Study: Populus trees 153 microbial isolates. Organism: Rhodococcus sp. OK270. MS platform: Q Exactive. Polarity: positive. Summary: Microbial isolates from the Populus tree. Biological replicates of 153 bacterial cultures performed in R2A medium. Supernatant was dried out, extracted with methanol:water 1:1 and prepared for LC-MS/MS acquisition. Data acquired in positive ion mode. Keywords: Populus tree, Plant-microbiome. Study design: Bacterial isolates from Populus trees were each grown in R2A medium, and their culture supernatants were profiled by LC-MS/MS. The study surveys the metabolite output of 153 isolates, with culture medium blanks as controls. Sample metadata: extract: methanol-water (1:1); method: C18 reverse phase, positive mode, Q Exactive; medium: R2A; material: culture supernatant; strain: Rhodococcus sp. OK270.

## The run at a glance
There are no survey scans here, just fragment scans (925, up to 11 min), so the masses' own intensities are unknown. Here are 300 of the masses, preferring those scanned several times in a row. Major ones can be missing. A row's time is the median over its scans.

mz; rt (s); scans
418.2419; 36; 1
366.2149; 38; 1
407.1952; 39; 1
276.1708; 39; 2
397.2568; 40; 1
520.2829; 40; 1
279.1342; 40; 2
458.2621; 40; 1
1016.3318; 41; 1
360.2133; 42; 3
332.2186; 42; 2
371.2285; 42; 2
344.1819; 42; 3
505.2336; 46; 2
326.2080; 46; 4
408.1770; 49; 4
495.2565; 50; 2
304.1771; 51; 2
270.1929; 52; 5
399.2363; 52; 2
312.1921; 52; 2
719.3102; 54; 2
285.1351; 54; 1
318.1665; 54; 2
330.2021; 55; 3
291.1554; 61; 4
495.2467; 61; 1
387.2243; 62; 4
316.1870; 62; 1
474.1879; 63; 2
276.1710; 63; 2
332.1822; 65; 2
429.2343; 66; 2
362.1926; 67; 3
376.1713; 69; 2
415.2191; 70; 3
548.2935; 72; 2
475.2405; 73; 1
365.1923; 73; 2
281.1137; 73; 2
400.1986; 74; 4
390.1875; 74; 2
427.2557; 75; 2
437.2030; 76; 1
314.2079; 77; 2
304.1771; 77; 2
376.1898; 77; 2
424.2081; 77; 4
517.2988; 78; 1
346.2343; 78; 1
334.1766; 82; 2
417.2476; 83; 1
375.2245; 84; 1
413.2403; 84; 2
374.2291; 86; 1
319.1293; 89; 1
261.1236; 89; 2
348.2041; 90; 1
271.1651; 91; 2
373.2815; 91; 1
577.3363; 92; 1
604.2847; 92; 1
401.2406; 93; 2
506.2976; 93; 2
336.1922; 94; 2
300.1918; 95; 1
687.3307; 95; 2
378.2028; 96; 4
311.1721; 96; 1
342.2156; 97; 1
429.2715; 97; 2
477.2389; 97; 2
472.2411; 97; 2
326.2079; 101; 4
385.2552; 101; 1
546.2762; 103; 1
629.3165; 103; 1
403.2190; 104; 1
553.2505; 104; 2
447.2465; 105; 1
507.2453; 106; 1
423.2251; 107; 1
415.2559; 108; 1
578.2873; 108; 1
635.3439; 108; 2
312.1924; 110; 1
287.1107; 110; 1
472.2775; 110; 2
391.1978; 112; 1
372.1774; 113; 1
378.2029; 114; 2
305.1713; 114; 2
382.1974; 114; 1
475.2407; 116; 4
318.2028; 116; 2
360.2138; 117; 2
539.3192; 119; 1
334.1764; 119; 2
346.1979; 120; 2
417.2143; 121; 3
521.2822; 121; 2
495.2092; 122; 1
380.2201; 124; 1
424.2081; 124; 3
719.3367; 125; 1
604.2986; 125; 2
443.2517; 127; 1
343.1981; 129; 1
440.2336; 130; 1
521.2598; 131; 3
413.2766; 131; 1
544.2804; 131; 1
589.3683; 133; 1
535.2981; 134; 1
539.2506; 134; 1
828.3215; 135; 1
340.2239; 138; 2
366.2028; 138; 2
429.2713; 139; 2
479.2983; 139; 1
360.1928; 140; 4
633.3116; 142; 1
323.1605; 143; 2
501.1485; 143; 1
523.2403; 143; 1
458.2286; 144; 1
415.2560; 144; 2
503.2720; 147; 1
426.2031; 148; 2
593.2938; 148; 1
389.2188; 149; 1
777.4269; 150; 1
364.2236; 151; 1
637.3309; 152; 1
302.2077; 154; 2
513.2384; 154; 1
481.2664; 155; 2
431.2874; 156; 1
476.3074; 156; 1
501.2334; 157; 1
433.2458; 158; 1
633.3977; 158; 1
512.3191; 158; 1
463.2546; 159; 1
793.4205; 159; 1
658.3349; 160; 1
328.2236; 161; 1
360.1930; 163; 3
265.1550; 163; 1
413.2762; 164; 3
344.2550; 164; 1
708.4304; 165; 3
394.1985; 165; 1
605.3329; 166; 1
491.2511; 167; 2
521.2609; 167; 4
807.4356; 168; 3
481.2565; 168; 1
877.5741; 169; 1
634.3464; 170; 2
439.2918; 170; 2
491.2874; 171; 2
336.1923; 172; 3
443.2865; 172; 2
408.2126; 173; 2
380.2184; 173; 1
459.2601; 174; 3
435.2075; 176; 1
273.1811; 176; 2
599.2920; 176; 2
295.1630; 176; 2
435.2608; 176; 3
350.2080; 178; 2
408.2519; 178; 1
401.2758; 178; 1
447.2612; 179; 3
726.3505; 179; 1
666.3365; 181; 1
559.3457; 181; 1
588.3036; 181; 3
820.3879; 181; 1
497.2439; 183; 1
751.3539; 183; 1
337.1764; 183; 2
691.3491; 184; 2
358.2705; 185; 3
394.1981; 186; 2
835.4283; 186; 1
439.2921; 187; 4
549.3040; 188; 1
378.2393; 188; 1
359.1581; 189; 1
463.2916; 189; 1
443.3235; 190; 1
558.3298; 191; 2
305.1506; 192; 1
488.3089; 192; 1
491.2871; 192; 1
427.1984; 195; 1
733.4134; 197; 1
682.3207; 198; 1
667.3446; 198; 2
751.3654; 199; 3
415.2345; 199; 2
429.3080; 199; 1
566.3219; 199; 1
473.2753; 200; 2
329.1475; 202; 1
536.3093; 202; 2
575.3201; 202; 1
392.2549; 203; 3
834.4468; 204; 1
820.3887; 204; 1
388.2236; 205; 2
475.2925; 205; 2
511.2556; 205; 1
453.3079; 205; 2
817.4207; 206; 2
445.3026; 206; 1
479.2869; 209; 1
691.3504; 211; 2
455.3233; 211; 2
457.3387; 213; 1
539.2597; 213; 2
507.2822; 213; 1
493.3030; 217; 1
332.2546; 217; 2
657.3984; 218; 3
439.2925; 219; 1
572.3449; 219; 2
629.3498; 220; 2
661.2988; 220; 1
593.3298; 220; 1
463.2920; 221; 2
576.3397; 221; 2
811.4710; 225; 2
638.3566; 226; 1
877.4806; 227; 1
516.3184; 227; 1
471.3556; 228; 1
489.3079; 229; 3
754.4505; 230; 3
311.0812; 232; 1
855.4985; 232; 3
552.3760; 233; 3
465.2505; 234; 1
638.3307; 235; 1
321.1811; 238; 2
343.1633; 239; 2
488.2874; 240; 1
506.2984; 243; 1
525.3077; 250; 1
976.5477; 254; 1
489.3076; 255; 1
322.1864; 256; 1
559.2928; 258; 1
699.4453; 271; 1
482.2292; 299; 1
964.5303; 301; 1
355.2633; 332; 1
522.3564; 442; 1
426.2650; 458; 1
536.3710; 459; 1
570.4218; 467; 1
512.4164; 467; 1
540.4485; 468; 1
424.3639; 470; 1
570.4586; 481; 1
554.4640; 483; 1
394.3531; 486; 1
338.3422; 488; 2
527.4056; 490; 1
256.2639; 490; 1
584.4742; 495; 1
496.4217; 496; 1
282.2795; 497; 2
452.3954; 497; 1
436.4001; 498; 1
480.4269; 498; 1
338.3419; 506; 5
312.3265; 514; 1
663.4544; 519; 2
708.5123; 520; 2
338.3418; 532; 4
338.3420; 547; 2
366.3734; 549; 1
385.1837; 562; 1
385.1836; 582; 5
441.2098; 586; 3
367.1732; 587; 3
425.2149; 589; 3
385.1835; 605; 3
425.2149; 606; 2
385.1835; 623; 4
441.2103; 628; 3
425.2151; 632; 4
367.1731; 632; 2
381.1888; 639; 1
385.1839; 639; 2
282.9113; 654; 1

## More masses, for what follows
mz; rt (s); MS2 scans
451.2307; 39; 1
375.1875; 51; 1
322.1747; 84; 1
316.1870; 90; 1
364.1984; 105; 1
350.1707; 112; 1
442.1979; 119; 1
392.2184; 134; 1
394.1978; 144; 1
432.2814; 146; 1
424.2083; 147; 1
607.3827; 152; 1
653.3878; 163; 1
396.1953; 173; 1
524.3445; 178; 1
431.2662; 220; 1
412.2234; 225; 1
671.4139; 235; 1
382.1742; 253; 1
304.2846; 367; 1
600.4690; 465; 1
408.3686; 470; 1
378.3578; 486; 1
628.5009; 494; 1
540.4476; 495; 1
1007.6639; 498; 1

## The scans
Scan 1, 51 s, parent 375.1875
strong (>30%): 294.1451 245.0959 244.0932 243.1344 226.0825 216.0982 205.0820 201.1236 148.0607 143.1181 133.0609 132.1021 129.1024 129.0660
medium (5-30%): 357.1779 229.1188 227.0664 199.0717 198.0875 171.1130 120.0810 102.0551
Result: [M+H]+ of C15H26N4O7; a weak lead is Glu-Asn-Ile, CCC(C)C(NC(=O)C(CC(N)=O)NC(=O)C(N)CCC(=O)O)C(=O)O or something close to it. Estimated probability 0.50.
Assigned peaks: 357.1779 C15H25N4O6+ (H2O lost) | 294.1451 C14H20N3O4+ | 244.0932 C9H14N3O5+ | 243.1344 C11H19N2O4+ | 229.1188 C10H17N2O4+ | 227.0664 C9H11N2O5+ | 226.0825 C9H12N3O4+ | 216.0982 C8H14N3O4+ | 205.0820 C7H13N2O5+ | 201.1236 C9H17N2O3+ | 199.0717 C8H11N2O4+ | 198.0875 C8H12N3O3+ | 171.1130 C8H15N2O2+ | 148.0607 C5H10NO4+ | 143.1181 C7H15N2O+ | 133.0609 C4H9N2O3+ | 132.1021 C6H14NO2+ | 129.0660 C5H9N2O2+ | 102.0551 C4H8NO2+

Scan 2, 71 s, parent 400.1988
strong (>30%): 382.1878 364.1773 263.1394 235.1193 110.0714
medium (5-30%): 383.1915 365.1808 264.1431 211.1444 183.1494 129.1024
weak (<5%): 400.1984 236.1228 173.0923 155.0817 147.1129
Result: [M+H]+ of C20H25N5O4; a weak lead is NC(Cc1cnc[nH]1)C(=O)N1CCCC1C(=O)NC(Cc1ccccc1)C(=O)O or something close to it. Estimated probability 0.62. Class: Polypeptides.
Assigned peaks: 400.1984 C20H26N5O4+ (precursor) | 382.1878 C20H24N5O3+ (H2O lost) | 364.1773 C20H22N5O2+ (2 H2O lost) | 263.1394 C14H19N2O3+ | 235.1193 C11H15N4O2+ | 211.1444 C11H19N2O2+ | 183.1494 C10H19N2O+ | 173.0923 C7H13N2O3+ | 155.0817 C7H11N2O2+ | 147.1129 C6H15N2O2+ | 110.0714 C5H8N3+

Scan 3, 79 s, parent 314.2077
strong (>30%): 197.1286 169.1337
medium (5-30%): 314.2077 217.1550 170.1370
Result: [M+H]+ of C15H27N3O4; probably Pro-Val-Val, CC(C)C(NC(=O)C(NC(=O)C1CCCN1)C(C)C)C(=O)O or a near isomer. Estimated probability 0.79. Class: Polypeptides.
Assigned peaks: 314.2077 C15H28N3O4+ (precursor) | 217.1550 C10H21N2O3+ (C5H7NO lost) | 197.1286 C10H17N2O2+ | 169.1337 C9H17N2O+

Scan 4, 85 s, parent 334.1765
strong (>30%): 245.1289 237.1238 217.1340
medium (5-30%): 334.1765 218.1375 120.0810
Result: [M+H]+ of C17H23N3O4; a weak lead is Pro-Phe-Ala, CC(NC(=O)C(Cc1ccccc1)NC(=O)C1CCCN1)C(=O)O or something close to it. Estimated probability 0.52. Class: Polypeptides.
Assigned peaks: 334.1765 C17H24N3O4+ (precursor) | 245.1289 C14H17N2O2+ (C3H7NO2 lost) | 237.1238 C12H17N2O3+ (C5H7NO lost) | 217.1340 C13H17N2O+
Possible structures for C17H23N3O4 [M+H]+ (probability): Pro-Phe-Ala, CC(NC(=O)C(Cc1ccccc1)NC(=O)C1CCCN1)C(=O)O, p=35% | not listed, p=65%

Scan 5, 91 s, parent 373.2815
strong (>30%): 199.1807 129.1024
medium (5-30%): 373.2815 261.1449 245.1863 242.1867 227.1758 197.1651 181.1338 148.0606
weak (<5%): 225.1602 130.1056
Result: [M+H]+ of C18H36N4O4; a weak lead is Leu-Lys-Leu, CC(C)CC(N)C(=O)NC(CCCCN)C(=O)NC(CC(C)C)C(=O)O or something close to it. Estimated probability 0.52.
Assigned peaks: 373.2815 C18H37N4O4+ (precursor) | 245.1863 C12H25N2O3+ | 242.1867 C12H24N3O2+ | 227.1758 C12H23N2O2+ | 225.1602 C12H21N2O2+ | 199.1807 C11H23N2O+ | 197.1651 C11H21N2O+ | 181.1338 C10H17N2O+ | 148.0606 C5H10NO4+

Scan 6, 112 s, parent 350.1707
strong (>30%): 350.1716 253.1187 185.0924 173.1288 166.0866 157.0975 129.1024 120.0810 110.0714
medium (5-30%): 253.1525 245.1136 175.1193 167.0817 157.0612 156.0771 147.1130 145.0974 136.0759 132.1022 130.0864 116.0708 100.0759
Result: [M+H]+ of C17H23N3O5; a weak lead is Pro-Ser-Phe, O=C(O)C(Cc1ccccc1)NC(=O)C(CO)NC(=O)C1CCCN1 or something close to it. Estimated probability 0.51. Class: Polypeptides.
Assigned peaks: 350.1716 C17H24N3O5+ (precursor) | 253.1187 C12H17N2O4+ (C5H7NO lost) | 245.1136 C10H17N2O5+ | 185.0924 C8H13N2O3+ | 173.1288 C8H17N2O2+ | 167.0817 C8H11N2O2+ | 166.0866 C9H12NO2+ | 157.0975 C7H13N2O2+ | 157.0612 C6H9N2O3+ | 156.0771 C6H10N3O2+ | 147.1130 C6H15N2O2+ | 145.0974 C6H13N2O2+ | 132.1022 C6H14NO2+ | 130.0864 C6H12NO2+ | 116.0708 C5H10NO2+ | 110.0714 C5H8N3+ | 100.0759 C5H10NO+
Possible structures for C17H23N3O5 [M+H]+ (probability): Pro-Ser-Phe, O=C(O)C(Cc1ccccc1)NC(=O)C(CO)NC(=O)C1CCCN1, p=35% | not listed, p=65%

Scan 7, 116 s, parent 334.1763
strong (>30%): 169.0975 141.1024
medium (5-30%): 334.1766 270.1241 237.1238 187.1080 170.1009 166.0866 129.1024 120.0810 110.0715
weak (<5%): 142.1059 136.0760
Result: [M+H]+ of C17H23N3O4; probably Pro-Ala-Phe, CC(NC(=O)C1CCCN1)C(=O)NC(Cc1ccccc1)C(=O)O or a near isomer. Estimated probability 0.72. Class: Polypeptides.
Assigned peaks: 334.1766 C17H24N3O4+ (precursor) | 270.1241 C15H16N3O2+ | 237.1238 C12H17N2O3+ (C5H7NO lost) | 187.1080 C8H15N2O3+ | 169.0975 C8H13N2O2+ | 166.0866 C9H12NO2+ | 141.1024 C7H13N2O+ | 110.0715 C5H8N3+

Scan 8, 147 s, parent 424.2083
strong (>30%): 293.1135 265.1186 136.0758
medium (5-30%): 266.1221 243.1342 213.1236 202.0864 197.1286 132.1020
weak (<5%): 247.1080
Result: [M+H]+ of C20H29N3O7; a weak lead is Tyr-Leu-Glu, CC(C)CC(NC(=O)C(N)Cc1ccc(O)cc1)C(=O)NC(CCC(=O)O)C(=O)O or something close to it. Estimated probability 0.51.
Assigned peaks: 293.1135 C14H17N2O5+ | 265.1186 C13H17N2O4+ | 247.1080 C13H15N2O3+ | 243.1342 C11H19N2O4+ | 213.1236 C10H17N2O3+ | 202.0864 C12H12NO2+ | 197.1286 C10H17N2O2+ | 132.1020 C6H14NO2+

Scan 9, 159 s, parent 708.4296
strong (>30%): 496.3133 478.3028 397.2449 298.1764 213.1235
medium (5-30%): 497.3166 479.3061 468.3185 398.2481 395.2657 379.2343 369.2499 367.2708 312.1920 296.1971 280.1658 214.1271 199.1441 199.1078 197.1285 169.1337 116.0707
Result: [M+H]+ of C34H57N7O9; probably CC(C)C(NC(=O)C(NC(=O)C1CCCN1C(=O)C(N)C(C)O)C(C)C)C(=O)NC(C(=O)N1CCCC1C(=O)N1CCCC1C(=O)O)C(C)C or a near isomer. Estimated probability 0.80. Class: Polypeptides.
Assigned peaks: 496.3133 C24H42N5O6+ | 312.1920 C15H26N3O4+ | 298.1764 C14H24N3O4+ | 296.1971 C15H26N3O3+ | 280.1658 C14H22N3O3+ | 213.1235 C10H17N2O3+ | 199.1441 C10H19N2O2+ | 199.1078 C9H15N2O3+ | 197.1285 C10H17N2O2+ | 169.1337 C9H17N2O+ | 116.0707 C5H10NO2+

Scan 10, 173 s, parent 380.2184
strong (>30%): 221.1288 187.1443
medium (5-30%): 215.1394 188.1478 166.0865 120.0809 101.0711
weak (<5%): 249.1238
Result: [M+H]+ of C19H29N3O5; a weak lead is Thr-Leu-Phe, CC(C)CC(NC(=O)C(N)C(C)O)C(=O)NC(Cc1ccccc1)C(=O)O or something close to it. Estimated probability 0.52. Class: Polypeptides.
Assigned peaks: 249.1238 C13H17N2O3+ | 221.1288 C12H17N2O2+ | 215.1394 C10H19N2O3+ | 187.1443 C9H19N2O2+ | 166.0865 C9H12NO2+ | 101.0711 C4H9N2O+
Possible structures for C19H29N3O5 [M+H]+ (probability): Thr-Leu-Phe, CC(C)CC(NC(=O)C(N)C(C)O)C(=O)NC(Cc1ccccc1)C(=O)O, p=17% | Thr-Ile-Phe, CCC(C)C(NC(=O)C(N)C(C)O)C(=O)NC(Cc1ccccc1)C(=O)O, p=8% | not listed, p=75%

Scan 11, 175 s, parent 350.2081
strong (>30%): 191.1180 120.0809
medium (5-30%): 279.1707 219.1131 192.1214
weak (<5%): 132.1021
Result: [M+H]+ of C18H27N3O4; a weak lead is Ala-Phe-Leu, CC(C)CC(NC(=O)C(Cc1ccccc1)NC(=O)C(C)N)C(=O)O or something close to it. Estimated probability 0.51.
Assigned peaks: 279.1707 C15H23N2O3+ (C3H5NO lost) | 219.1131 C12H15N2O2+ | 191.1180 C11H15N2O+ | 132.1021 C6H14NO2+
Possible structures for C18H27N3O4 [M+H]+ (probability): Ala-Phe-Leu, CC(C)CC(NC(=O)C(Cc1ccccc1)NC(=O)C(C)N)C(=O)O, p=11% | Ala-Phe-Ile, CCC(C)C(NC(=O)C(Cc1ccccc1)NC(=O)C(C)N)C(=O)O, p=6% | not listed, p=83%

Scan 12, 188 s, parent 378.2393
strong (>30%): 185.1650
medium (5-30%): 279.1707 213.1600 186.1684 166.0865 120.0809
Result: [M+H]+ of C20H31N3O4; a weak lead is Val-Leu-Phe, CC(C)CC(NC(=O)C(N)C(C)C)C(=O)NC(Cc1ccccc1)C(=O)O or something close to it. Estimated probability 0.53. Class: Polypeptides.
Assigned peaks: 279.1707 C15H23N2O3+ (C5H9NO lost) | 213.1600 C11H21N2O2+ | 185.1650 C10H21N2O+ | 166.0865 C9H12NO2+
Possible structures for C20H31N3O4 [M+H]+ (probability): Val-Leu-Phe, CC(C)CC(NC(=O)C(N)C(C)C)C(=O)NC(Cc1ccccc1)C(=O)O, p=4% | Val-Ile-Phe, CCC(C)C(NC(=O)C(N)C(C)C)C(=O)NC(Cc1ccccc1)C(=O)O, p=4% | Ile-Val-Phe, CCC(C)C(N)C(=O)NC(C(=O)NC(Cc1ccccc1)C(=O)O)C(C)C, p=4% | Leu-Val-Phe, CC(C)CC(N)C(=O)NC(C(=O)NC(Cc1ccccc1)C(=O)O)C(C)C, p=3% | not listed, p=85%

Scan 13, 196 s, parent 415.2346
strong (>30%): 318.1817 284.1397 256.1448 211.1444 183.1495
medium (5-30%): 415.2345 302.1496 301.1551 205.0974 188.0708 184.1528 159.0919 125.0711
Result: [M+H]+ of C22H30N4O4; a weak lead is CCC(C)C(NC(=O)C(Cc1c[nH]c2ccccc12)NC(=O)C1CCCN1)C(=O)O or something close to it. Estimated probability 0.51. Class: Carboxylic acids and derivatives.
Assigned peaks: 415.2345 C22H31N4O4+ (precursor) | 318.1817 C17H24N3O3+ (C5H7NO lost) | 302.1496 C16H20N3O3+ | 301.1551 C17H21N2O3+ | 284.1397 C16H18N3O2+ | 256.1448 C15H18N3O+ | 211.1444 C11H19N2O2+ | 205.0974 C11H13N2O2+ | 188.0708 C11H10NO2+ | 183.1495 C10H19N2O+ | 159.0919 C10H11N2+ | 125.0711 C6H9N2O+

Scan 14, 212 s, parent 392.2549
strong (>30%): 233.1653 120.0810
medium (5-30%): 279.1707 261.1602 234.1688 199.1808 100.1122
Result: [M+H]+ of C21H33N3O4; a weak lead is Phe-Leu-Leu, CC(C)CC(NC(=O)C(CC(C)C)NC(=O)C(N)Cc1ccccc1)C(=O)O or something close to it. Estimated probability 0.53. Class: Polypeptides.
Assigned peaks: 279.1707 C15H23N2O3+ | 261.1602 C15H21N2O2+ | 233.1653 C14H21N2O+ | 199.1808 C11H23N2O+ | 100.1122 C6H14N+
Possible structures for C21H33N3O4 [M+H]+ (probability): Phe-Leu-Leu, CC(C)CC(NC(=O)C(CC(C)C)NC(=O)C(N)Cc1ccccc1)C(=O)O, p=34% | Phe-Leu-Ile, CCC(C)C(NC(=O)C(CC(C)C)NC(=O)C(N)Cc1ccccc1)C(=O)O, p=14% | Phe-Ile-Leu, CCC(C)C(NC(=O)C(N)Cc1ccccc1)C(=O)NC(CC(C)C)C(=O)O, p=8% | Phe-Ile-Ile, CCC(C)C(NC(=O)C(NC(=O)C(N)Cc1ccccc1)C(C)CC)C(=O)O, p=5% | not listed, p=39%

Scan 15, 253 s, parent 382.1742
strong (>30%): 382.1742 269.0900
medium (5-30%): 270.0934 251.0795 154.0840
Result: [M+Na]+ of C19H25N3O4; a weak lead is CCCCC(NC(=O)C(Cc1c[nH]c2ccccc12)NC(C)=O)C(=O)O or something close to it. Estimated probability 0.52. Class: Carboxylic acids and derivatives. Another ion of the same compound would help confirm this.
Assigned peaks: 382.1742 C19H25N3NaO4+ (precursor) | 269.0900 C13H14N2NaO3+ | 251.0795 C13H12N2NaO2+ | 154.0840 C6H13NNaO2+

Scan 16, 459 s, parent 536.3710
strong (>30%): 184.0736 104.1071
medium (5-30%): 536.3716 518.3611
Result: [M+H]+ of LPC 19:1, C27H54NO7P (rule-based lipid annotation).
Assigned peaks: 536.3716 C27H55NO7P+ (precursor) | 518.3611 C27H53NO6P+ (H2O lost) | 184.0736 C5H15NO4P+ | 104.1071 C5H14NO+

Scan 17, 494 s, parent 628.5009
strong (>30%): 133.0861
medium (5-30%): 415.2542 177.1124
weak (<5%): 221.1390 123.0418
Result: [M+NH4]+ of C32H66O10; a weak lead is CCCCCCCCCCCCCCOCCOCCOCCOCCOCCOCCOCCOCCOCCO or something close to it. Estimated probability 0.52. Class: Organooxygen compounds.
Assigned peaks: 415.2542 C18H39O10+ | 221.1390 C10H21O5+ | 177.1124 C8H17O4+ | 133.0861 C6H13O3+

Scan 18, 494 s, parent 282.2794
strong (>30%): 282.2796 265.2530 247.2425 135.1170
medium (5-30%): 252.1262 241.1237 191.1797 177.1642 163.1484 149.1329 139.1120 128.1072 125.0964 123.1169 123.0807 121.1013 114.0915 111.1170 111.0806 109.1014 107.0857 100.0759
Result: A weak lead: FA 18:1 amide, C18H35NO, [M+H]+. Estimated probability 0.52.
Assigned peaks: 282.2796 C18H36NO+ (precursor) | 265.2530 C18H33O+ (NH3 lost) | 247.2425 C18H31+ (H2O + NH3 lost) | 149.1329 C11H17+ | 139.1120 C9H15O+ | 135.1170 C10H15+ | 128.1072 C7H14NO+ | 125.0964 C8H13O+ | 123.1169 C9H15+ | 123.0807 C8H11O+ | 121.1013 C9H13+ | 114.0915 C6H12NO+ | 111.1170 C8H15+ | 111.0806 C7H11O+ | 109.1014 C8H13+ | 107.0857 C8H11+ | 100.0759 C5H10NO+

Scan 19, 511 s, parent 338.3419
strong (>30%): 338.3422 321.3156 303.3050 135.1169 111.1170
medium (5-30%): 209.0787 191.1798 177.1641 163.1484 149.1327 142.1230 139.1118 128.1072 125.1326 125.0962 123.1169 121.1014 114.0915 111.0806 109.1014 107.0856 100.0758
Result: [M+H]+ of C22H43NO. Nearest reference: FA 22:1 amide; the fit is partial. Class: fatty acid amide.
Assigned peaks: 338.3422 C22H44NO+ (precursor) | 321.3156 C22H41O+ (NH3 lost) | 303.3050 C22H39+ (H2O + NH3 lost) | 177.1641 C13H21+ | 163.1484 C12H19+ | 149.1327 C11H17+ | 142.1230 C8H16NO+ | 139.1118 C9H15O+ | 135.1169 C10H15+ | 128.1072 C7H14NO+ | 125.1326 C9H17+ | 123.1169 C9H15+ | 121.1014 C9H13+ | 114.0915 C6H12NO+ | 111.1170 C8H15+ | 109.1014 C8H13+

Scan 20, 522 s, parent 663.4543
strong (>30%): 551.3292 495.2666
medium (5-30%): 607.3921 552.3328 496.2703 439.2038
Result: Putatively Tris(2,4-di-tert-butylphenyl)phosphate (C42H63O4P, [M+H]+): CC(C)(C)c1ccc(OP(=O)(Oc2ccc(C(C)(C)C)cc2C(C)(C)C)Oc2ccc(C(C)(C)C)cc2C(C)(C)C)c(C(C)(C)C)c1. Belongs to Organic acids and derivatives > Organic phosphoric acids and derivatives.
Assigned peaks: 607.3921 C38H56O4P+ (C4H8 lost) | 551.3292 C34H48O4P+ | 495.2666 C30H40O4P+ | 439.2038 C26H32O4P+

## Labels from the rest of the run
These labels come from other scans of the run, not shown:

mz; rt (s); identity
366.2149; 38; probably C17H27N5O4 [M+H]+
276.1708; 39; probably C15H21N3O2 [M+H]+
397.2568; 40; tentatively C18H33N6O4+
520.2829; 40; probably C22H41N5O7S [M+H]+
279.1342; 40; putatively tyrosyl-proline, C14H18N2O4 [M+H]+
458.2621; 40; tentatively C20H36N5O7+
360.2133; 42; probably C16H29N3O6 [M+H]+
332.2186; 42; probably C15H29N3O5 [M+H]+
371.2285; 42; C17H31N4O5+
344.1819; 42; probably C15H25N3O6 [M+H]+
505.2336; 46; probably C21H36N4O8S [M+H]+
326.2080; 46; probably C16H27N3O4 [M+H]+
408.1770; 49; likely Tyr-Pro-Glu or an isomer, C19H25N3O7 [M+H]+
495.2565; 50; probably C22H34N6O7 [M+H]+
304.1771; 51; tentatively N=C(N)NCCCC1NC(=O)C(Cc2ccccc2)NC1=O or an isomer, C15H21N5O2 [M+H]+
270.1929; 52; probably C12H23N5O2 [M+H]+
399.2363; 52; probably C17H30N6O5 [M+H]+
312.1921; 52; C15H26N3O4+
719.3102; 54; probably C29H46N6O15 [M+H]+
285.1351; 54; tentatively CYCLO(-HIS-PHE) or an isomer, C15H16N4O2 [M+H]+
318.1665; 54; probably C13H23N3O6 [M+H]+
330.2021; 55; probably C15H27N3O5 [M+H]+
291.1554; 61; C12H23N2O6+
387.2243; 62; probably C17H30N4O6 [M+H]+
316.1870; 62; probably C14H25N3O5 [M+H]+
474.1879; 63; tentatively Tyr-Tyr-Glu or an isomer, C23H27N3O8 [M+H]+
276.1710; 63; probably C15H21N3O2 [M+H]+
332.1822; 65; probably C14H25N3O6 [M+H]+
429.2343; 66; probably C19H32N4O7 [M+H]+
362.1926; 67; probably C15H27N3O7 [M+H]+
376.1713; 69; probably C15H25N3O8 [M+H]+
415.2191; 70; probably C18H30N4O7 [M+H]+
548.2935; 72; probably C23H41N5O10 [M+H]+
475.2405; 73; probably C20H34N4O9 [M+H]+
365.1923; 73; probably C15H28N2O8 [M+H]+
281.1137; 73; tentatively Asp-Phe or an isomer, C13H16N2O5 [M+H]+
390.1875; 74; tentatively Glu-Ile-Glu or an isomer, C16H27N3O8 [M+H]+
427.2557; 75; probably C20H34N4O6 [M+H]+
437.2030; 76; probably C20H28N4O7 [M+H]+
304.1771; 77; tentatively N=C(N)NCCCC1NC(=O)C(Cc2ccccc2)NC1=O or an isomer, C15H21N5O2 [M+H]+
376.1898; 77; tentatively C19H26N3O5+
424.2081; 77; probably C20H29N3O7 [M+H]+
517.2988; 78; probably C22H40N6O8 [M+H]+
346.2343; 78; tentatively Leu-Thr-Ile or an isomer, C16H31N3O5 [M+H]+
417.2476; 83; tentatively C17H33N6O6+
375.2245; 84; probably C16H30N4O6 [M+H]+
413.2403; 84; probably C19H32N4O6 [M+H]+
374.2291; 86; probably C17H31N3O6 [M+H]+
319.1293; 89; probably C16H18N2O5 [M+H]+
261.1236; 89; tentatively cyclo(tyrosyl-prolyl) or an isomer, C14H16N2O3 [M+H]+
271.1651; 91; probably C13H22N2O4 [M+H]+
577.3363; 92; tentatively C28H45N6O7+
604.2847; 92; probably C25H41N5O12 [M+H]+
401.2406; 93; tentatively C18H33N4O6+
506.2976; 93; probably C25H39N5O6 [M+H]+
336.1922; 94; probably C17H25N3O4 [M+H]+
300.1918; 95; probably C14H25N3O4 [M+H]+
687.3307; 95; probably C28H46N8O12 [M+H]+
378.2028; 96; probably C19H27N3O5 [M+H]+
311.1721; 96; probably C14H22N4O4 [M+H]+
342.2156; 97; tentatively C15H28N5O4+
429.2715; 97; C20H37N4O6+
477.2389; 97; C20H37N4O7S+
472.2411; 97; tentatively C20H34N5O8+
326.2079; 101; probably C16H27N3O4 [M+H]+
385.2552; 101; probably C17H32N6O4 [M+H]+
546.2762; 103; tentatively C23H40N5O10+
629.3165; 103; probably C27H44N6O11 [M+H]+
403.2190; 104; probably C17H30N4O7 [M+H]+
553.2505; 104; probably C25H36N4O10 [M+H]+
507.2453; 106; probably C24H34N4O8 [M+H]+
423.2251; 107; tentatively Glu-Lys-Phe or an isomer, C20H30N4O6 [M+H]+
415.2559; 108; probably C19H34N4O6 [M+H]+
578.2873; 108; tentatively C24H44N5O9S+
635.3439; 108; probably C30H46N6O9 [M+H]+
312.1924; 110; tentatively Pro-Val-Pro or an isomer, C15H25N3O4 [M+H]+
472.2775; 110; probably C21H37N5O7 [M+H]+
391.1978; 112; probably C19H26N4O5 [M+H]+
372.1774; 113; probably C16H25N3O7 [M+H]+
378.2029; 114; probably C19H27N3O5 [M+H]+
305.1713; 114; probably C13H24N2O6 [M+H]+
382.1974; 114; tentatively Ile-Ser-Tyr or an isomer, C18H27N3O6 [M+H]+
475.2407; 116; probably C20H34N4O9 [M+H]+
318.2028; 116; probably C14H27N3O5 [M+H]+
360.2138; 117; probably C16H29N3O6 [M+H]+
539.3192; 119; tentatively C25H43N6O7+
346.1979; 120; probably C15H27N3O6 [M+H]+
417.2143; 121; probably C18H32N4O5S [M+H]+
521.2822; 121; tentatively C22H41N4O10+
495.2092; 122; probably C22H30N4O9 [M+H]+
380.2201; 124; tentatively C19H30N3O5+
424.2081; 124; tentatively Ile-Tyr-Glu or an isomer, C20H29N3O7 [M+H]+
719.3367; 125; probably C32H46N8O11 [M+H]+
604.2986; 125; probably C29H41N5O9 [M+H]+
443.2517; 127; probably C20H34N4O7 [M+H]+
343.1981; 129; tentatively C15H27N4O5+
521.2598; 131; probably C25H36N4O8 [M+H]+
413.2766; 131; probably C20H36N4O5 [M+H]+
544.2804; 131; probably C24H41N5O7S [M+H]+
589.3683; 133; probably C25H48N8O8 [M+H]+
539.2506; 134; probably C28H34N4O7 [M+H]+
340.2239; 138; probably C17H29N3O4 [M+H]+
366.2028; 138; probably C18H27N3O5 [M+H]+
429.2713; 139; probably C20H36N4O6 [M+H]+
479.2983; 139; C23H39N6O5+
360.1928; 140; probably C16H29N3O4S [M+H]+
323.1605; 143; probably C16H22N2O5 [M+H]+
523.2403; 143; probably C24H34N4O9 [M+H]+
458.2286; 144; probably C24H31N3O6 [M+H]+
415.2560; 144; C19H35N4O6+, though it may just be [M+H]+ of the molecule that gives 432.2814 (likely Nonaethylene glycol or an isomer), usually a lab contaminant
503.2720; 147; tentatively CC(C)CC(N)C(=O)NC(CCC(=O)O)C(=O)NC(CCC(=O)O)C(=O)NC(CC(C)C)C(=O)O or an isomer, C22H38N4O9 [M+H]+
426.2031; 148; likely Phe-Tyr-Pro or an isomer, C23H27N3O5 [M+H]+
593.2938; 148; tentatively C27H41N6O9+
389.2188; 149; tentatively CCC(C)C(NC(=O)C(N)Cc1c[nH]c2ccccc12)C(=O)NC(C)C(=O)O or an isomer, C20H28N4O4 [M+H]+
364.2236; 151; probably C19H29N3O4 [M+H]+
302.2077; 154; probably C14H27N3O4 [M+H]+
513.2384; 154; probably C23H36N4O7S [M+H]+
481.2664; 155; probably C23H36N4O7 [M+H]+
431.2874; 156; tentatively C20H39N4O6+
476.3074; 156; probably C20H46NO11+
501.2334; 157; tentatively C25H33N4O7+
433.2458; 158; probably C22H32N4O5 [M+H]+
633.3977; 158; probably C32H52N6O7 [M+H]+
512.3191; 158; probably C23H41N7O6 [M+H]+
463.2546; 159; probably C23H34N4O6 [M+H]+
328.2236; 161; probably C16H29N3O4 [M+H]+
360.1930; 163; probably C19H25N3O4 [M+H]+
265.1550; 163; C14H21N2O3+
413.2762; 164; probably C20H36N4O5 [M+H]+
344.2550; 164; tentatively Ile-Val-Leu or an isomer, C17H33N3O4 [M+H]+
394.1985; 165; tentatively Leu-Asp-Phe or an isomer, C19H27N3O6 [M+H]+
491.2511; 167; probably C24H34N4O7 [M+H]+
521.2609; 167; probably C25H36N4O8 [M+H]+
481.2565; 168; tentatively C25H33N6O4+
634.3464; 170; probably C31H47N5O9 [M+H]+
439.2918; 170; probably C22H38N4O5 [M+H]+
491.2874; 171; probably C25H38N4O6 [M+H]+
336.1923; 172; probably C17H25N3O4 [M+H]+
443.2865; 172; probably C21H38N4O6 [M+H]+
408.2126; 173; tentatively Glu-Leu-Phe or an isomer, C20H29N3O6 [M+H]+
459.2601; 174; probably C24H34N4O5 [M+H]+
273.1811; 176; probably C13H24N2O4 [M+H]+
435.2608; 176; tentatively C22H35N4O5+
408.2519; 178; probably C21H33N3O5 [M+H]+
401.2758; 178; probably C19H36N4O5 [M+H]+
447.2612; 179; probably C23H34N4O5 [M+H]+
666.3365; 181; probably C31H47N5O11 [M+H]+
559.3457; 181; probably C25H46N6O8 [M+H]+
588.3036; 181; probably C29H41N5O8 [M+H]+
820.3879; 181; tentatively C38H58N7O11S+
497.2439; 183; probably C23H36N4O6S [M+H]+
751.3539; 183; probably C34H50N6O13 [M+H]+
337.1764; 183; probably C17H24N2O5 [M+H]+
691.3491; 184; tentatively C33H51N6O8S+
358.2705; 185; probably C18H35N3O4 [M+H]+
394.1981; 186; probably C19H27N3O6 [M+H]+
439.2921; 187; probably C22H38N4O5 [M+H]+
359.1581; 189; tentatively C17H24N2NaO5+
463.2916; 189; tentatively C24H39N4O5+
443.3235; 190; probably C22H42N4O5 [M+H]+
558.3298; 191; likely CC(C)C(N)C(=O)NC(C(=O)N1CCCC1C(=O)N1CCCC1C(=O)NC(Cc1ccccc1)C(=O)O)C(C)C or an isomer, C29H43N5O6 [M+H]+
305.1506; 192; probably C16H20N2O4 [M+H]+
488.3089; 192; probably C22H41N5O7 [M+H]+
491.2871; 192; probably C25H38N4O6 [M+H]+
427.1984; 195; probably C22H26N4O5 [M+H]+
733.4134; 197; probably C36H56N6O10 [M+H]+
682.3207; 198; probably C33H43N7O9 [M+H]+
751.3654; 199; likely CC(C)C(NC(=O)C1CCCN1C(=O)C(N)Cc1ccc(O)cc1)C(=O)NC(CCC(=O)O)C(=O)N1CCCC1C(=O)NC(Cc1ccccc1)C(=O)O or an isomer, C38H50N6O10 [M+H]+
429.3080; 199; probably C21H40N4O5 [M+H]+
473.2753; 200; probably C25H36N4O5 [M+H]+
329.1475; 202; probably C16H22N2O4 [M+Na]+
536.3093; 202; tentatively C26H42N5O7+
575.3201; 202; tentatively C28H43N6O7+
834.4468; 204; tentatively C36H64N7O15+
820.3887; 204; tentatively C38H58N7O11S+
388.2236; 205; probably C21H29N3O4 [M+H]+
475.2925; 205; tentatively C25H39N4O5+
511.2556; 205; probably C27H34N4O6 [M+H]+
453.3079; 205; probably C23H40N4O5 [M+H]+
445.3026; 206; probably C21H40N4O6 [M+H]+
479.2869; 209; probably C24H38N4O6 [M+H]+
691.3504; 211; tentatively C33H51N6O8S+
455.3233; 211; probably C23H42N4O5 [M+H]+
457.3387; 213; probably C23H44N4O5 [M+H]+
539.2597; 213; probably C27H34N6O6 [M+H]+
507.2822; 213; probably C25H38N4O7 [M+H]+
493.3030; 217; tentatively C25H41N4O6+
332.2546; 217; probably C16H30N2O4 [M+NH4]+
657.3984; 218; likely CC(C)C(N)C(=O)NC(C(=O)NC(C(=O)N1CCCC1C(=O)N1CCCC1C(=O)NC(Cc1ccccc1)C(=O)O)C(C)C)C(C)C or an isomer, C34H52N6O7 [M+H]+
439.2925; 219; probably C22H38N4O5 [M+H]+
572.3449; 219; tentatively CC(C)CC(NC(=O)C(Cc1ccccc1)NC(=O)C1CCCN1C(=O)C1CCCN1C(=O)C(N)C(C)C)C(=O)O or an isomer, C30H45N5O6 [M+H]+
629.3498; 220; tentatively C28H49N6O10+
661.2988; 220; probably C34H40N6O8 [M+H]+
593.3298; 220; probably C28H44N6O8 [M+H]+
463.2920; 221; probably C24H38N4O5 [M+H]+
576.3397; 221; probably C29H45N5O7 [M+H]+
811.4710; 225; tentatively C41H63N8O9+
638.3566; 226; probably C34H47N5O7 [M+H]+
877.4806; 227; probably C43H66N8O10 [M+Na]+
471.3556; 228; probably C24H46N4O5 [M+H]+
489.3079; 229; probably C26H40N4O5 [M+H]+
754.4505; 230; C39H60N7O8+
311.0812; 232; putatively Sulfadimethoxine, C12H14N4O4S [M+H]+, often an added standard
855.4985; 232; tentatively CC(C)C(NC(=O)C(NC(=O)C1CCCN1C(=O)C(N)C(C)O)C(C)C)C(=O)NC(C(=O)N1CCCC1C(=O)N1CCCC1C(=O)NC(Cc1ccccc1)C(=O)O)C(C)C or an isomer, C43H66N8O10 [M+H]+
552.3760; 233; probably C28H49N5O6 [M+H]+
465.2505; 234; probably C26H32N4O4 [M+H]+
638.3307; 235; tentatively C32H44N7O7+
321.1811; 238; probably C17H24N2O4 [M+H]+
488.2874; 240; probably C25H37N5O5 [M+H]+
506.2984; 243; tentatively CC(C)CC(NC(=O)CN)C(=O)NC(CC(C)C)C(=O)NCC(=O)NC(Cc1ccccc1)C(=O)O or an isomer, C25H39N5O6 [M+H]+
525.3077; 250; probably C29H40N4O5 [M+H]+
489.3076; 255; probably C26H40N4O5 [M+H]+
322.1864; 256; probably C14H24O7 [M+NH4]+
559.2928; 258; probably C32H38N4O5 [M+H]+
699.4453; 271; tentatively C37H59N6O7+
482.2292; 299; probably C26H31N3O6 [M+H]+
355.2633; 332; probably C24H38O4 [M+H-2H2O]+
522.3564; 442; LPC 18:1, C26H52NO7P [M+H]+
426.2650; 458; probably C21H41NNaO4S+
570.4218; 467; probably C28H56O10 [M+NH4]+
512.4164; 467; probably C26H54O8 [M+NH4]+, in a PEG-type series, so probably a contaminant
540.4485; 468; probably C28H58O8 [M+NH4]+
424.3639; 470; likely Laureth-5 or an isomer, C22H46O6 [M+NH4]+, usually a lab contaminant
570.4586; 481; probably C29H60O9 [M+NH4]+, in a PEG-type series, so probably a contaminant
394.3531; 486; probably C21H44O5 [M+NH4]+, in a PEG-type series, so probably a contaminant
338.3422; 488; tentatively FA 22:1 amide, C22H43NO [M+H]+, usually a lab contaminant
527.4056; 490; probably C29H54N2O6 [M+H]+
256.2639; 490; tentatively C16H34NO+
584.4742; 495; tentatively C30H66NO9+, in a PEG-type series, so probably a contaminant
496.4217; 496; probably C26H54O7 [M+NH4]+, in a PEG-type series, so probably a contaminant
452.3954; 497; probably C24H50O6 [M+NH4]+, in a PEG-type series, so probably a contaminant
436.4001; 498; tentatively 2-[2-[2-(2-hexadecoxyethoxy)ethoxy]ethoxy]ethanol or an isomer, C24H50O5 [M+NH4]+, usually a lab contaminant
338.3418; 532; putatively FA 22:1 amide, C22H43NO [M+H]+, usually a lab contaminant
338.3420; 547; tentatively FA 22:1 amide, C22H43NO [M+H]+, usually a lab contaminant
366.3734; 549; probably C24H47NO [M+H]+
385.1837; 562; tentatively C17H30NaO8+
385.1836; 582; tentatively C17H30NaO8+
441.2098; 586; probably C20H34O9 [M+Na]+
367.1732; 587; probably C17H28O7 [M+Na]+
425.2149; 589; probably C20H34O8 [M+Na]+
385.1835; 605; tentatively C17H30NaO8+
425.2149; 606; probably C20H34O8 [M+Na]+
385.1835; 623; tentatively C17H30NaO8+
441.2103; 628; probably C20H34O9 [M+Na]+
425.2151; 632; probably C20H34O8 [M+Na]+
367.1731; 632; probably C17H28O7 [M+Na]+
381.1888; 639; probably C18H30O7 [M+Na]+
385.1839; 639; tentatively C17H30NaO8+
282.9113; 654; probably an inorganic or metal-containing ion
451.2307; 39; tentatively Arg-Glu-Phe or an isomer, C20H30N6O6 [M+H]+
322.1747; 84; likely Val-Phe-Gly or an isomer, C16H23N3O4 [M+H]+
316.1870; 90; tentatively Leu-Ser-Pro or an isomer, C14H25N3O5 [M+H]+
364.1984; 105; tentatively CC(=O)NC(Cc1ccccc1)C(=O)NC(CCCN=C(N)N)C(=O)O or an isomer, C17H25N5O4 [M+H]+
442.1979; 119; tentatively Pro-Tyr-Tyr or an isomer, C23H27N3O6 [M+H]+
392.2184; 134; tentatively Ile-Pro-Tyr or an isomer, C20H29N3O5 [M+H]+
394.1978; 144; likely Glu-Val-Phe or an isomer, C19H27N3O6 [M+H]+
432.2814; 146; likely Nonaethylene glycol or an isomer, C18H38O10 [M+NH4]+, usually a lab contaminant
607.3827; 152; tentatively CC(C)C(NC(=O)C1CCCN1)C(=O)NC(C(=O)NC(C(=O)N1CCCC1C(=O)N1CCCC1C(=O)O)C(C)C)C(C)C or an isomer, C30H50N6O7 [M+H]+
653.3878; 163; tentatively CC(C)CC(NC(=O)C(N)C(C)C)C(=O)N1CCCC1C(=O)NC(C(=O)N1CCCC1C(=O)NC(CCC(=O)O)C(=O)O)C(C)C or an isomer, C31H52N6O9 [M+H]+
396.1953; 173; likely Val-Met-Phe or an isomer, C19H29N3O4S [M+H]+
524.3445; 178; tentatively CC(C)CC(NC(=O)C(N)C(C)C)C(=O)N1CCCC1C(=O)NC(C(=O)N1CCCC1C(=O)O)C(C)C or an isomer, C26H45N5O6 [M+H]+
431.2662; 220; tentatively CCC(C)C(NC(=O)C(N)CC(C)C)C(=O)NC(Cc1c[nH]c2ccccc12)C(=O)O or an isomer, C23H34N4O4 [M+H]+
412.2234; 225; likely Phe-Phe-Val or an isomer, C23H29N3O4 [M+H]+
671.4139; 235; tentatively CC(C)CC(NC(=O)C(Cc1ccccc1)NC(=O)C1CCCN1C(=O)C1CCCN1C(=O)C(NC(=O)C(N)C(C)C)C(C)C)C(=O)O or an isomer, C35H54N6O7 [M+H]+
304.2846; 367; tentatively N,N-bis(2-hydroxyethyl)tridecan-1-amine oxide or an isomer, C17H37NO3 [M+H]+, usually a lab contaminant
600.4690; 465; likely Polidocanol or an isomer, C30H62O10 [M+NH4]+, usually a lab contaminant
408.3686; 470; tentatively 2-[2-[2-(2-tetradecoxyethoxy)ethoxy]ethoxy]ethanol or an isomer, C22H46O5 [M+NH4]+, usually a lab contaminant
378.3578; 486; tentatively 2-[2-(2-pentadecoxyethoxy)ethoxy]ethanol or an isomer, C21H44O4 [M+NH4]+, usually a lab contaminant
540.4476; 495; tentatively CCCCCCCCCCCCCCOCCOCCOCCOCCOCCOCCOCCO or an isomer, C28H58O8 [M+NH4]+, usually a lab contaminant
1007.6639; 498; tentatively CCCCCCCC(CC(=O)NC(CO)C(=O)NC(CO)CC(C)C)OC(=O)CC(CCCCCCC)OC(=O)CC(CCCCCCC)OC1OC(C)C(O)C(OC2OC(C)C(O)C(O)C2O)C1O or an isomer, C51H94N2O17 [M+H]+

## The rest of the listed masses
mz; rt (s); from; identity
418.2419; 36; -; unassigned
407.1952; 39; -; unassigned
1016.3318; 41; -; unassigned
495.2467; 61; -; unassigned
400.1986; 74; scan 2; tentatively NC(Cc1cnc[nH]1)C(=O)N1CCCC1C(=O)NC(Cc1ccccc1)C(=O)O or an isomer, C20H25N5O4 [M+H]+
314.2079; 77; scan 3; likely Pro-Val-Val or an isomer, C15H27N3O4 [M+H]+
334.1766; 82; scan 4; tentatively Pro-Phe-Ala or an isomer, C17H23N3O4 [M+H]+
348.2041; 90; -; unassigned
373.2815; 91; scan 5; tentatively Leu-Lys-Leu or an isomer, C18H36N4O4 [M+H]+
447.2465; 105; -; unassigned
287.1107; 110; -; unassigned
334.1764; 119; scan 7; likely Pro-Ala-Phe or an isomer, C17H23N3O4 [M+H]+
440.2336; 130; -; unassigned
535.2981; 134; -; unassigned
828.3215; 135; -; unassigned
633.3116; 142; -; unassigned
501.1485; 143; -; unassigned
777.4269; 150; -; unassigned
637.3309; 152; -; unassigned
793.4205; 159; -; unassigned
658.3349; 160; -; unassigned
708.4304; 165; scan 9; likely CC(C)C(NC(=O)C(NC(=O)C1CCCN1C(=O)C(N)C(C)O)C(C)C)C(=O)NC(C(=O)N1CCCC1C(=O)N1CCCC1C(=O)O)C(C)C or an isomer, C34H57N7O9 [M+H]+
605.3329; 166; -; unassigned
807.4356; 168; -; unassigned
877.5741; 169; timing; probably [2M+H]+ of the molecule that gives 439.2918 (C22H38N4O5)
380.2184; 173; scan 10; tentatively Thr-Leu-Phe or an isomer, C19H29N3O5 [M+H]+
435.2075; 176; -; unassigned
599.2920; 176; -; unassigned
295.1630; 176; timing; probably [M+Na]+ of the molecule that gives 273.1811 (C13H24N2O4)
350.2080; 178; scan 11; tentatively Ala-Phe-Leu or an isomer, C18H27N3O4 [M+H]+
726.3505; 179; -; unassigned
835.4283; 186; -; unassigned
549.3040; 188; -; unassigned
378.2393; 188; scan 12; tentatively Val-Leu-Phe or an isomer, C20H31N3O4 [M+H]+
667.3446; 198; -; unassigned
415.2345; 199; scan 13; tentatively CCC(C)C(NC(=O)C(Cc1c[nH]c2ccccc12)NC(=O)C1CCCN1)C(=O)O or an isomer, C22H30N4O4 [M+H]+
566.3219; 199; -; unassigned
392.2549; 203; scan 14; tentatively Phe-Leu-Leu or an isomer, C21H33N3O4 [M+H]+
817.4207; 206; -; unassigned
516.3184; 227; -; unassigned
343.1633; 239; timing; probably [M+Na]+ of the molecule that gives 321.1811 (C17H24N2O4)
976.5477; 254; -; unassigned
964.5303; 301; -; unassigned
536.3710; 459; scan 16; LPC 19:1, C27H54NO7P [M+H]+
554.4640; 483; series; probably an ethoxylated polymer, in a series with steps of C2H4O
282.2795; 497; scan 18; tentatively FA 18:1 amide, C18H35NO [M+H]+, usually a lab contaminant
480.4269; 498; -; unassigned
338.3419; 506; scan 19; tentatively FA 22:1 amide or an isomer, C22H43NO [M+H]+, usually a lab contaminant
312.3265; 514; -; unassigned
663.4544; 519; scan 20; putatively Tris(2,4-di-tert-butylphenyl)phosphate, C42H63O4P [M+H]+, usually a lab contaminant
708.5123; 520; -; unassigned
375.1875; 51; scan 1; tentatively Glu-Asn-Ile or an isomer, C15H26N4O7 [M+H]+
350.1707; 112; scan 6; tentatively Pro-Ser-Phe or an isomer, C17H23N3O5 [M+H]+
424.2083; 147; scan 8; tentatively Tyr-Leu-Glu or an isomer, C20H29N3O7 [M+H]+
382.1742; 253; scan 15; tentatively CCCCC(NC(=O)C(Cc1c[nH]c2ccccc12)NC(C)=O)C(=O)O or an isomer, C19H25N3O4 [M+Na]+
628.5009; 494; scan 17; tentatively CCCCCCCCCCCCCCOCCOCCOCCOCCOCCOCCOCCOCCOCCO or an isomer, C32H66O10 [M+NH4]+, usually a lab contaminant

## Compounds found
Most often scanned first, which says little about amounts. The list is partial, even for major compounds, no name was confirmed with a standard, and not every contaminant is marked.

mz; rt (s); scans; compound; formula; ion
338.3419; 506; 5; tentatively FA 22:1 amide or an isomer, usually a lab contaminant; C22H43NO; [M+H]+
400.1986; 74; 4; tentatively NC(Cc1cnc[nH]1)C(=O)N1CCCC1C(=O)NC(Cc1ccccc1)C(=O)O or an isomer; C20H25N5O4; [M+H]+
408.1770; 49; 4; likely Tyr-Pro-Glu or an isomer; C19H25N3O7; [M+H]+
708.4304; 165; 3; likely CC(C)C(NC(=O)C(NC(=O)C1CCCN1C(=O)C(N)C(C)O)C(C)C)C(=O)NC(C(=O)N1CCCC1C(=O)N1CCCC1C(=O)O)C(C)C or an isomer; C34H57N7O9; [M+H]+
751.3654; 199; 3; likely CC(C)C(NC(=O)C1CCCN1C(=O)C(N)Cc1ccc(O)cc1)C(=O)NC(CCC(=O)O)C(=O)N1CCCC1C(=O)NC(Cc1ccccc1)C(=O)O or an isomer; C38H50N6O10; [M+H]+
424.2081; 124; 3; tentatively Ile-Tyr-Glu or an isomer; C20H29N3O7; [M+H]+
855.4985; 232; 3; tentatively CC(C)C(NC(=O)C(NC(=O)C1CCCN1C(=O)C(N)C(C)O)C(C)C)C(=O)NC(C(=O)N1CCCC1C(=O)N1CCCC1C(=O)NC(Cc1ccccc1)C(=O)O)C(C)C or an isomer; C43H66N8O10; [M+H]+
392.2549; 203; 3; tentatively Phe-Leu-Leu or an isomer; C21H33N3O4; [M+H]+
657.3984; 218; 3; likely CC(C)C(N)C(=O)NC(C(=O)NC(C(=O)N1CCCC1C(=O)N1CCCC1C(=O)NC(Cc1ccccc1)C(=O)O)C(C)C)C(C)C or an isomer; C34H52N6O7; [M+H]+
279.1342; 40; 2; putatively tyrosyl-proline; C14H18N2O4; [M+H]+
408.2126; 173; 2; tentatively Glu-Leu-Phe or an isomer; C20H29N3O6; [M+H]+
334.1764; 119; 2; likely Pro-Ala-Phe or an isomer; C17H23N3O4; [M+H]+
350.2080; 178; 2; tentatively Ala-Phe-Leu or an isomer; C18H27N3O4; [M+H]+
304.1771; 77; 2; tentatively N=C(N)NCCCC1NC(=O)C(Cc2ccccc2)NC1=O or an isomer; C15H21N5O2; [M+H]+
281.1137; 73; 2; tentatively Asp-Phe or an isomer; C13H16N2O5; [M+H]+
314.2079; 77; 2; likely Pro-Val-Val or an isomer; C15H27N3O4; [M+H]+
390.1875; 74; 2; tentatively Glu-Ile-Glu or an isomer; C16H27N3O8; [M+H]+
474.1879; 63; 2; tentatively Tyr-Tyr-Glu or an isomer; C23H27N3O8; [M+H]+
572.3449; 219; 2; tentatively CC(C)CC(NC(=O)C(Cc1ccccc1)NC(=O)C1CCCN1C(=O)C1CCCN1C(=O)C(N)C(C)C)C(=O)O or an isomer; C30H45N5O6; [M+H]+
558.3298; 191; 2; likely CC(C)C(N)C(=O)NC(C(=O)N1CCCC1C(=O)N1CCCC1C(=O)NC(Cc1ccccc1)C(=O)O)C(C)C or an isomer; C29H43N5O6; [M+H]+
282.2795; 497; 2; tentatively FA 18:1 amide, usually a lab contaminant; C18H35NO; [M+H]+
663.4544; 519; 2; putatively Tris(2,4-di-tert-butylphenyl)phosphate, usually a lab contaminant; C42H63O4P; [M+H]+
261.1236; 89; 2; tentatively cyclo(tyrosyl-prolyl) or an isomer; C14H16N2O3; [M+H]+
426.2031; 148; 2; likely Phe-Tyr-Pro or an isomer; C23H27N3O5; [M+H]+
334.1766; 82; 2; tentatively Pro-Phe-Ala or an isomer; C17H23N3O4; [M+H]+
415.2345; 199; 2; tentatively CCC(C)C(NC(=O)C(Cc1c[nH]c2ccccc12)NC(=O)C1CCCN1)C(=O)O or an isomer; C22H30N4O4; [M+H]+
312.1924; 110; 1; tentatively Pro-Val-Pro or an isomer; C15H25N3O4; [M+H]+
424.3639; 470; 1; likely Laureth-5 or an isomer, usually a lab contaminant; C22H46O6; [M+NH4]+
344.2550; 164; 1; tentatively Ile-Val-Leu or an isomer; C17H33N3O4; [M+H]+
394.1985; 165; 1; tentatively Leu-Asp-Phe or an isomer; C19H27N3O6; [M+H]+
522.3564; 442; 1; LPC 18:1; C26H52NO7P; [M+H]+
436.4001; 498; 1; tentatively 2-[2-[2-(2-hexadecoxyethoxy)ethoxy]ethoxy]ethanol or an isomer, usually a lab contaminant; C24H50O5; [M+NH4]+
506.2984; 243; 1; tentatively CC(C)CC(NC(=O)CN)C(=O)NC(CC(C)C)C(=O)NCC(=O)NC(Cc1ccccc1)C(=O)O or an isomer; C25H39N5O6; [M+H]+
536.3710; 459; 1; LPC 19:1; C27H54NO7P; [M+H]+
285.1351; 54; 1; tentatively CYCLO(-HIS-PHE) or an isomer; C15H16N4O2; [M+H]+
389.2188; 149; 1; tentatively CCC(C)C(NC(=O)C(N)Cc1c[nH]c2ccccc12)C(=O)NC(C)C(=O)O or an isomer; C20H28N4O4; [M+H]+
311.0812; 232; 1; putatively Sulfadimethoxine, often an added standard; C12H14N4O4S; [M+H]+
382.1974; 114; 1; tentatively Ile-Ser-Tyr or an isomer; C18H27N3O6; [M+H]+
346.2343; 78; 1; tentatively Leu-Thr-Ile or an isomer; C16H31N3O5; [M+H]+
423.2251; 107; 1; tentatively Glu-Lys-Phe or an isomer; C20H30N4O6; [M+H]+
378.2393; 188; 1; tentatively Val-Leu-Phe or an isomer; C20H31N3O4; [M+H]+
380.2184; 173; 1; tentatively Thr-Leu-Phe or an isomer; C19H29N3O5; [M+H]+
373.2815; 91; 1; tentatively Leu-Lys-Leu or an isomer; C18H36N4O4; [M+H]+
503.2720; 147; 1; tentatively CC(C)CC(N)C(=O)NC(CCC(=O)O)C(=O)NC(CCC(=O)O)C(=O)NC(CC(C)C)C(=O)O or an isomer; C22H38N4O9; [M+H]+
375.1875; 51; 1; tentatively Glu-Asn-Ile or an isomer; C15H26N4O7; [M+H]+
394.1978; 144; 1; likely Glu-Val-Phe or an isomer; C19H27N3O6; [M+H]+
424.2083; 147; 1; tentatively Tyr-Leu-Glu or an isomer; C20H29N3O7; [M+H]+
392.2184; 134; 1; tentatively Ile-Pro-Tyr or an isomer; C20H29N3O5; [M+H]+
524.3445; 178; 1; tentatively CC(C)CC(NC(=O)C(N)C(C)C)C(=O)N1CCCC1C(=O)NC(C(=O)N1CCCC1C(=O)O)C(C)C or an isomer; C26H45N5O6; [M+H]+
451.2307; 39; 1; tentatively Arg-Glu-Phe or an isomer; C20H30N6O6; [M+H]+
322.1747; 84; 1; likely Val-Phe-Gly or an isomer; C16H23N3O4; [M+H]+
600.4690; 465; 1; likely Polidocanol or an isomer, usually a lab contaminant; C30H62O10; [M+NH4]+
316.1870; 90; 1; tentatively Leu-Ser-Pro or an isomer; C14H25N3O5; [M+H]+
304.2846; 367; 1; tentatively N,N-bis(2-hydroxyethyl)tridecan-1-amine oxide or an isomer, usually a lab contaminant; C17H37NO3; [M+H]+
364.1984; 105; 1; tentatively CC(=O)NC(Cc1ccccc1)C(=O)NC(CCCN=C(N)N)C(=O)O or an isomer; C17H25N5O4; [M+H]+
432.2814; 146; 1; likely Nonaethylene glycol or an isomer, usually a lab contaminant; C18H38O10; [M+NH4]+
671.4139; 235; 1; tentatively CC(C)CC(NC(=O)C(Cc1ccccc1)NC(=O)C1CCCN1C(=O)C1CCCN1C(=O)C(NC(=O)C(N)C(C)C)C(C)C)C(=O)O or an isomer; C35H54N6O7; [M+H]+
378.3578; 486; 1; tentatively 2-[2-(2-pentadecoxyethoxy)ethoxy]ethanol or an isomer, usually a lab contaminant; C21H44O4; [M+NH4]+
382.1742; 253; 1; tentatively CCCCC(NC(=O)C(Cc1c[nH]c2ccccc12)NC(C)=O)C(=O)O or an isomer; C19H25N3O4; [M+Na]+
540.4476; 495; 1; tentatively CCCCCCCCCCCCCCOCCOCCOCCOCCOCCOCCOCCO or an isomer, usually a lab contaminant; C28H58O8; [M+NH4]+
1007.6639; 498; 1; tentatively CCCCCCCC(CC(=O)NC(CO)C(=O)NC(CO)CC(C)C)OC(=O)CC(CCCCCCC)OC(=O)CC(CCCCCCC)OC1OC(C)C(O)C(OC2OC(C)C(O)C(O)C2O)C1O or an isomer; C51H94N2O17; [M+H]+
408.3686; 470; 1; tentatively 2-[2-[2-(2-tetradecoxyethoxy)ethoxy]ethoxy]ethanol or an isomer, usually a lab contaminant; C22H46O5; [M+NH4]+
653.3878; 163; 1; tentatively CC(C)CC(NC(=O)C(N)C(C)C)C(=O)N1CCCC1C(=O)NC(C(=O)N1CCCC1C(=O)NC(CCC(=O)O)C(=O)O)C(C)C or an isomer; C31H52N6O9; [M+H]+
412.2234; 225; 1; likely Phe-Phe-Val or an isomer; C23H29N3O4; [M+H]+
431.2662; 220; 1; tentatively CCC(C)C(NC(=O)C(N)CC(C)C)C(=O)NC(Cc1c[nH]c2ccccc12)C(=O)O or an isomer; C23H34N4O4; [M+H]+
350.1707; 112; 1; tentatively Pro-Ser-Phe or an isomer; C17H23N3O5; [M+H]+
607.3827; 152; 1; tentatively CC(C)C(NC(=O)C1CCCN1)C(=O)NC(C(=O)NC(C(=O)N1CCCC1C(=O)N1CCCC1C(=O)O)C(C)C)C(C)C or an isomer; C30H50N6O7; [M+H]+
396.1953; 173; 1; likely Val-Met-Phe or an isomer; C19H29N3O4S; [M+H]+
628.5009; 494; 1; tentatively CCCCCCCCCCCCCCOCCOCCOCCOCCOCCOCCOCCOCCOCCO or an isomer, usually a lab contaminant; C32H66O10; [M+NH4]+
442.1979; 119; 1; tentatively Pro-Tyr-Tyr or an isomer; C23H27N3O6; [M+H]+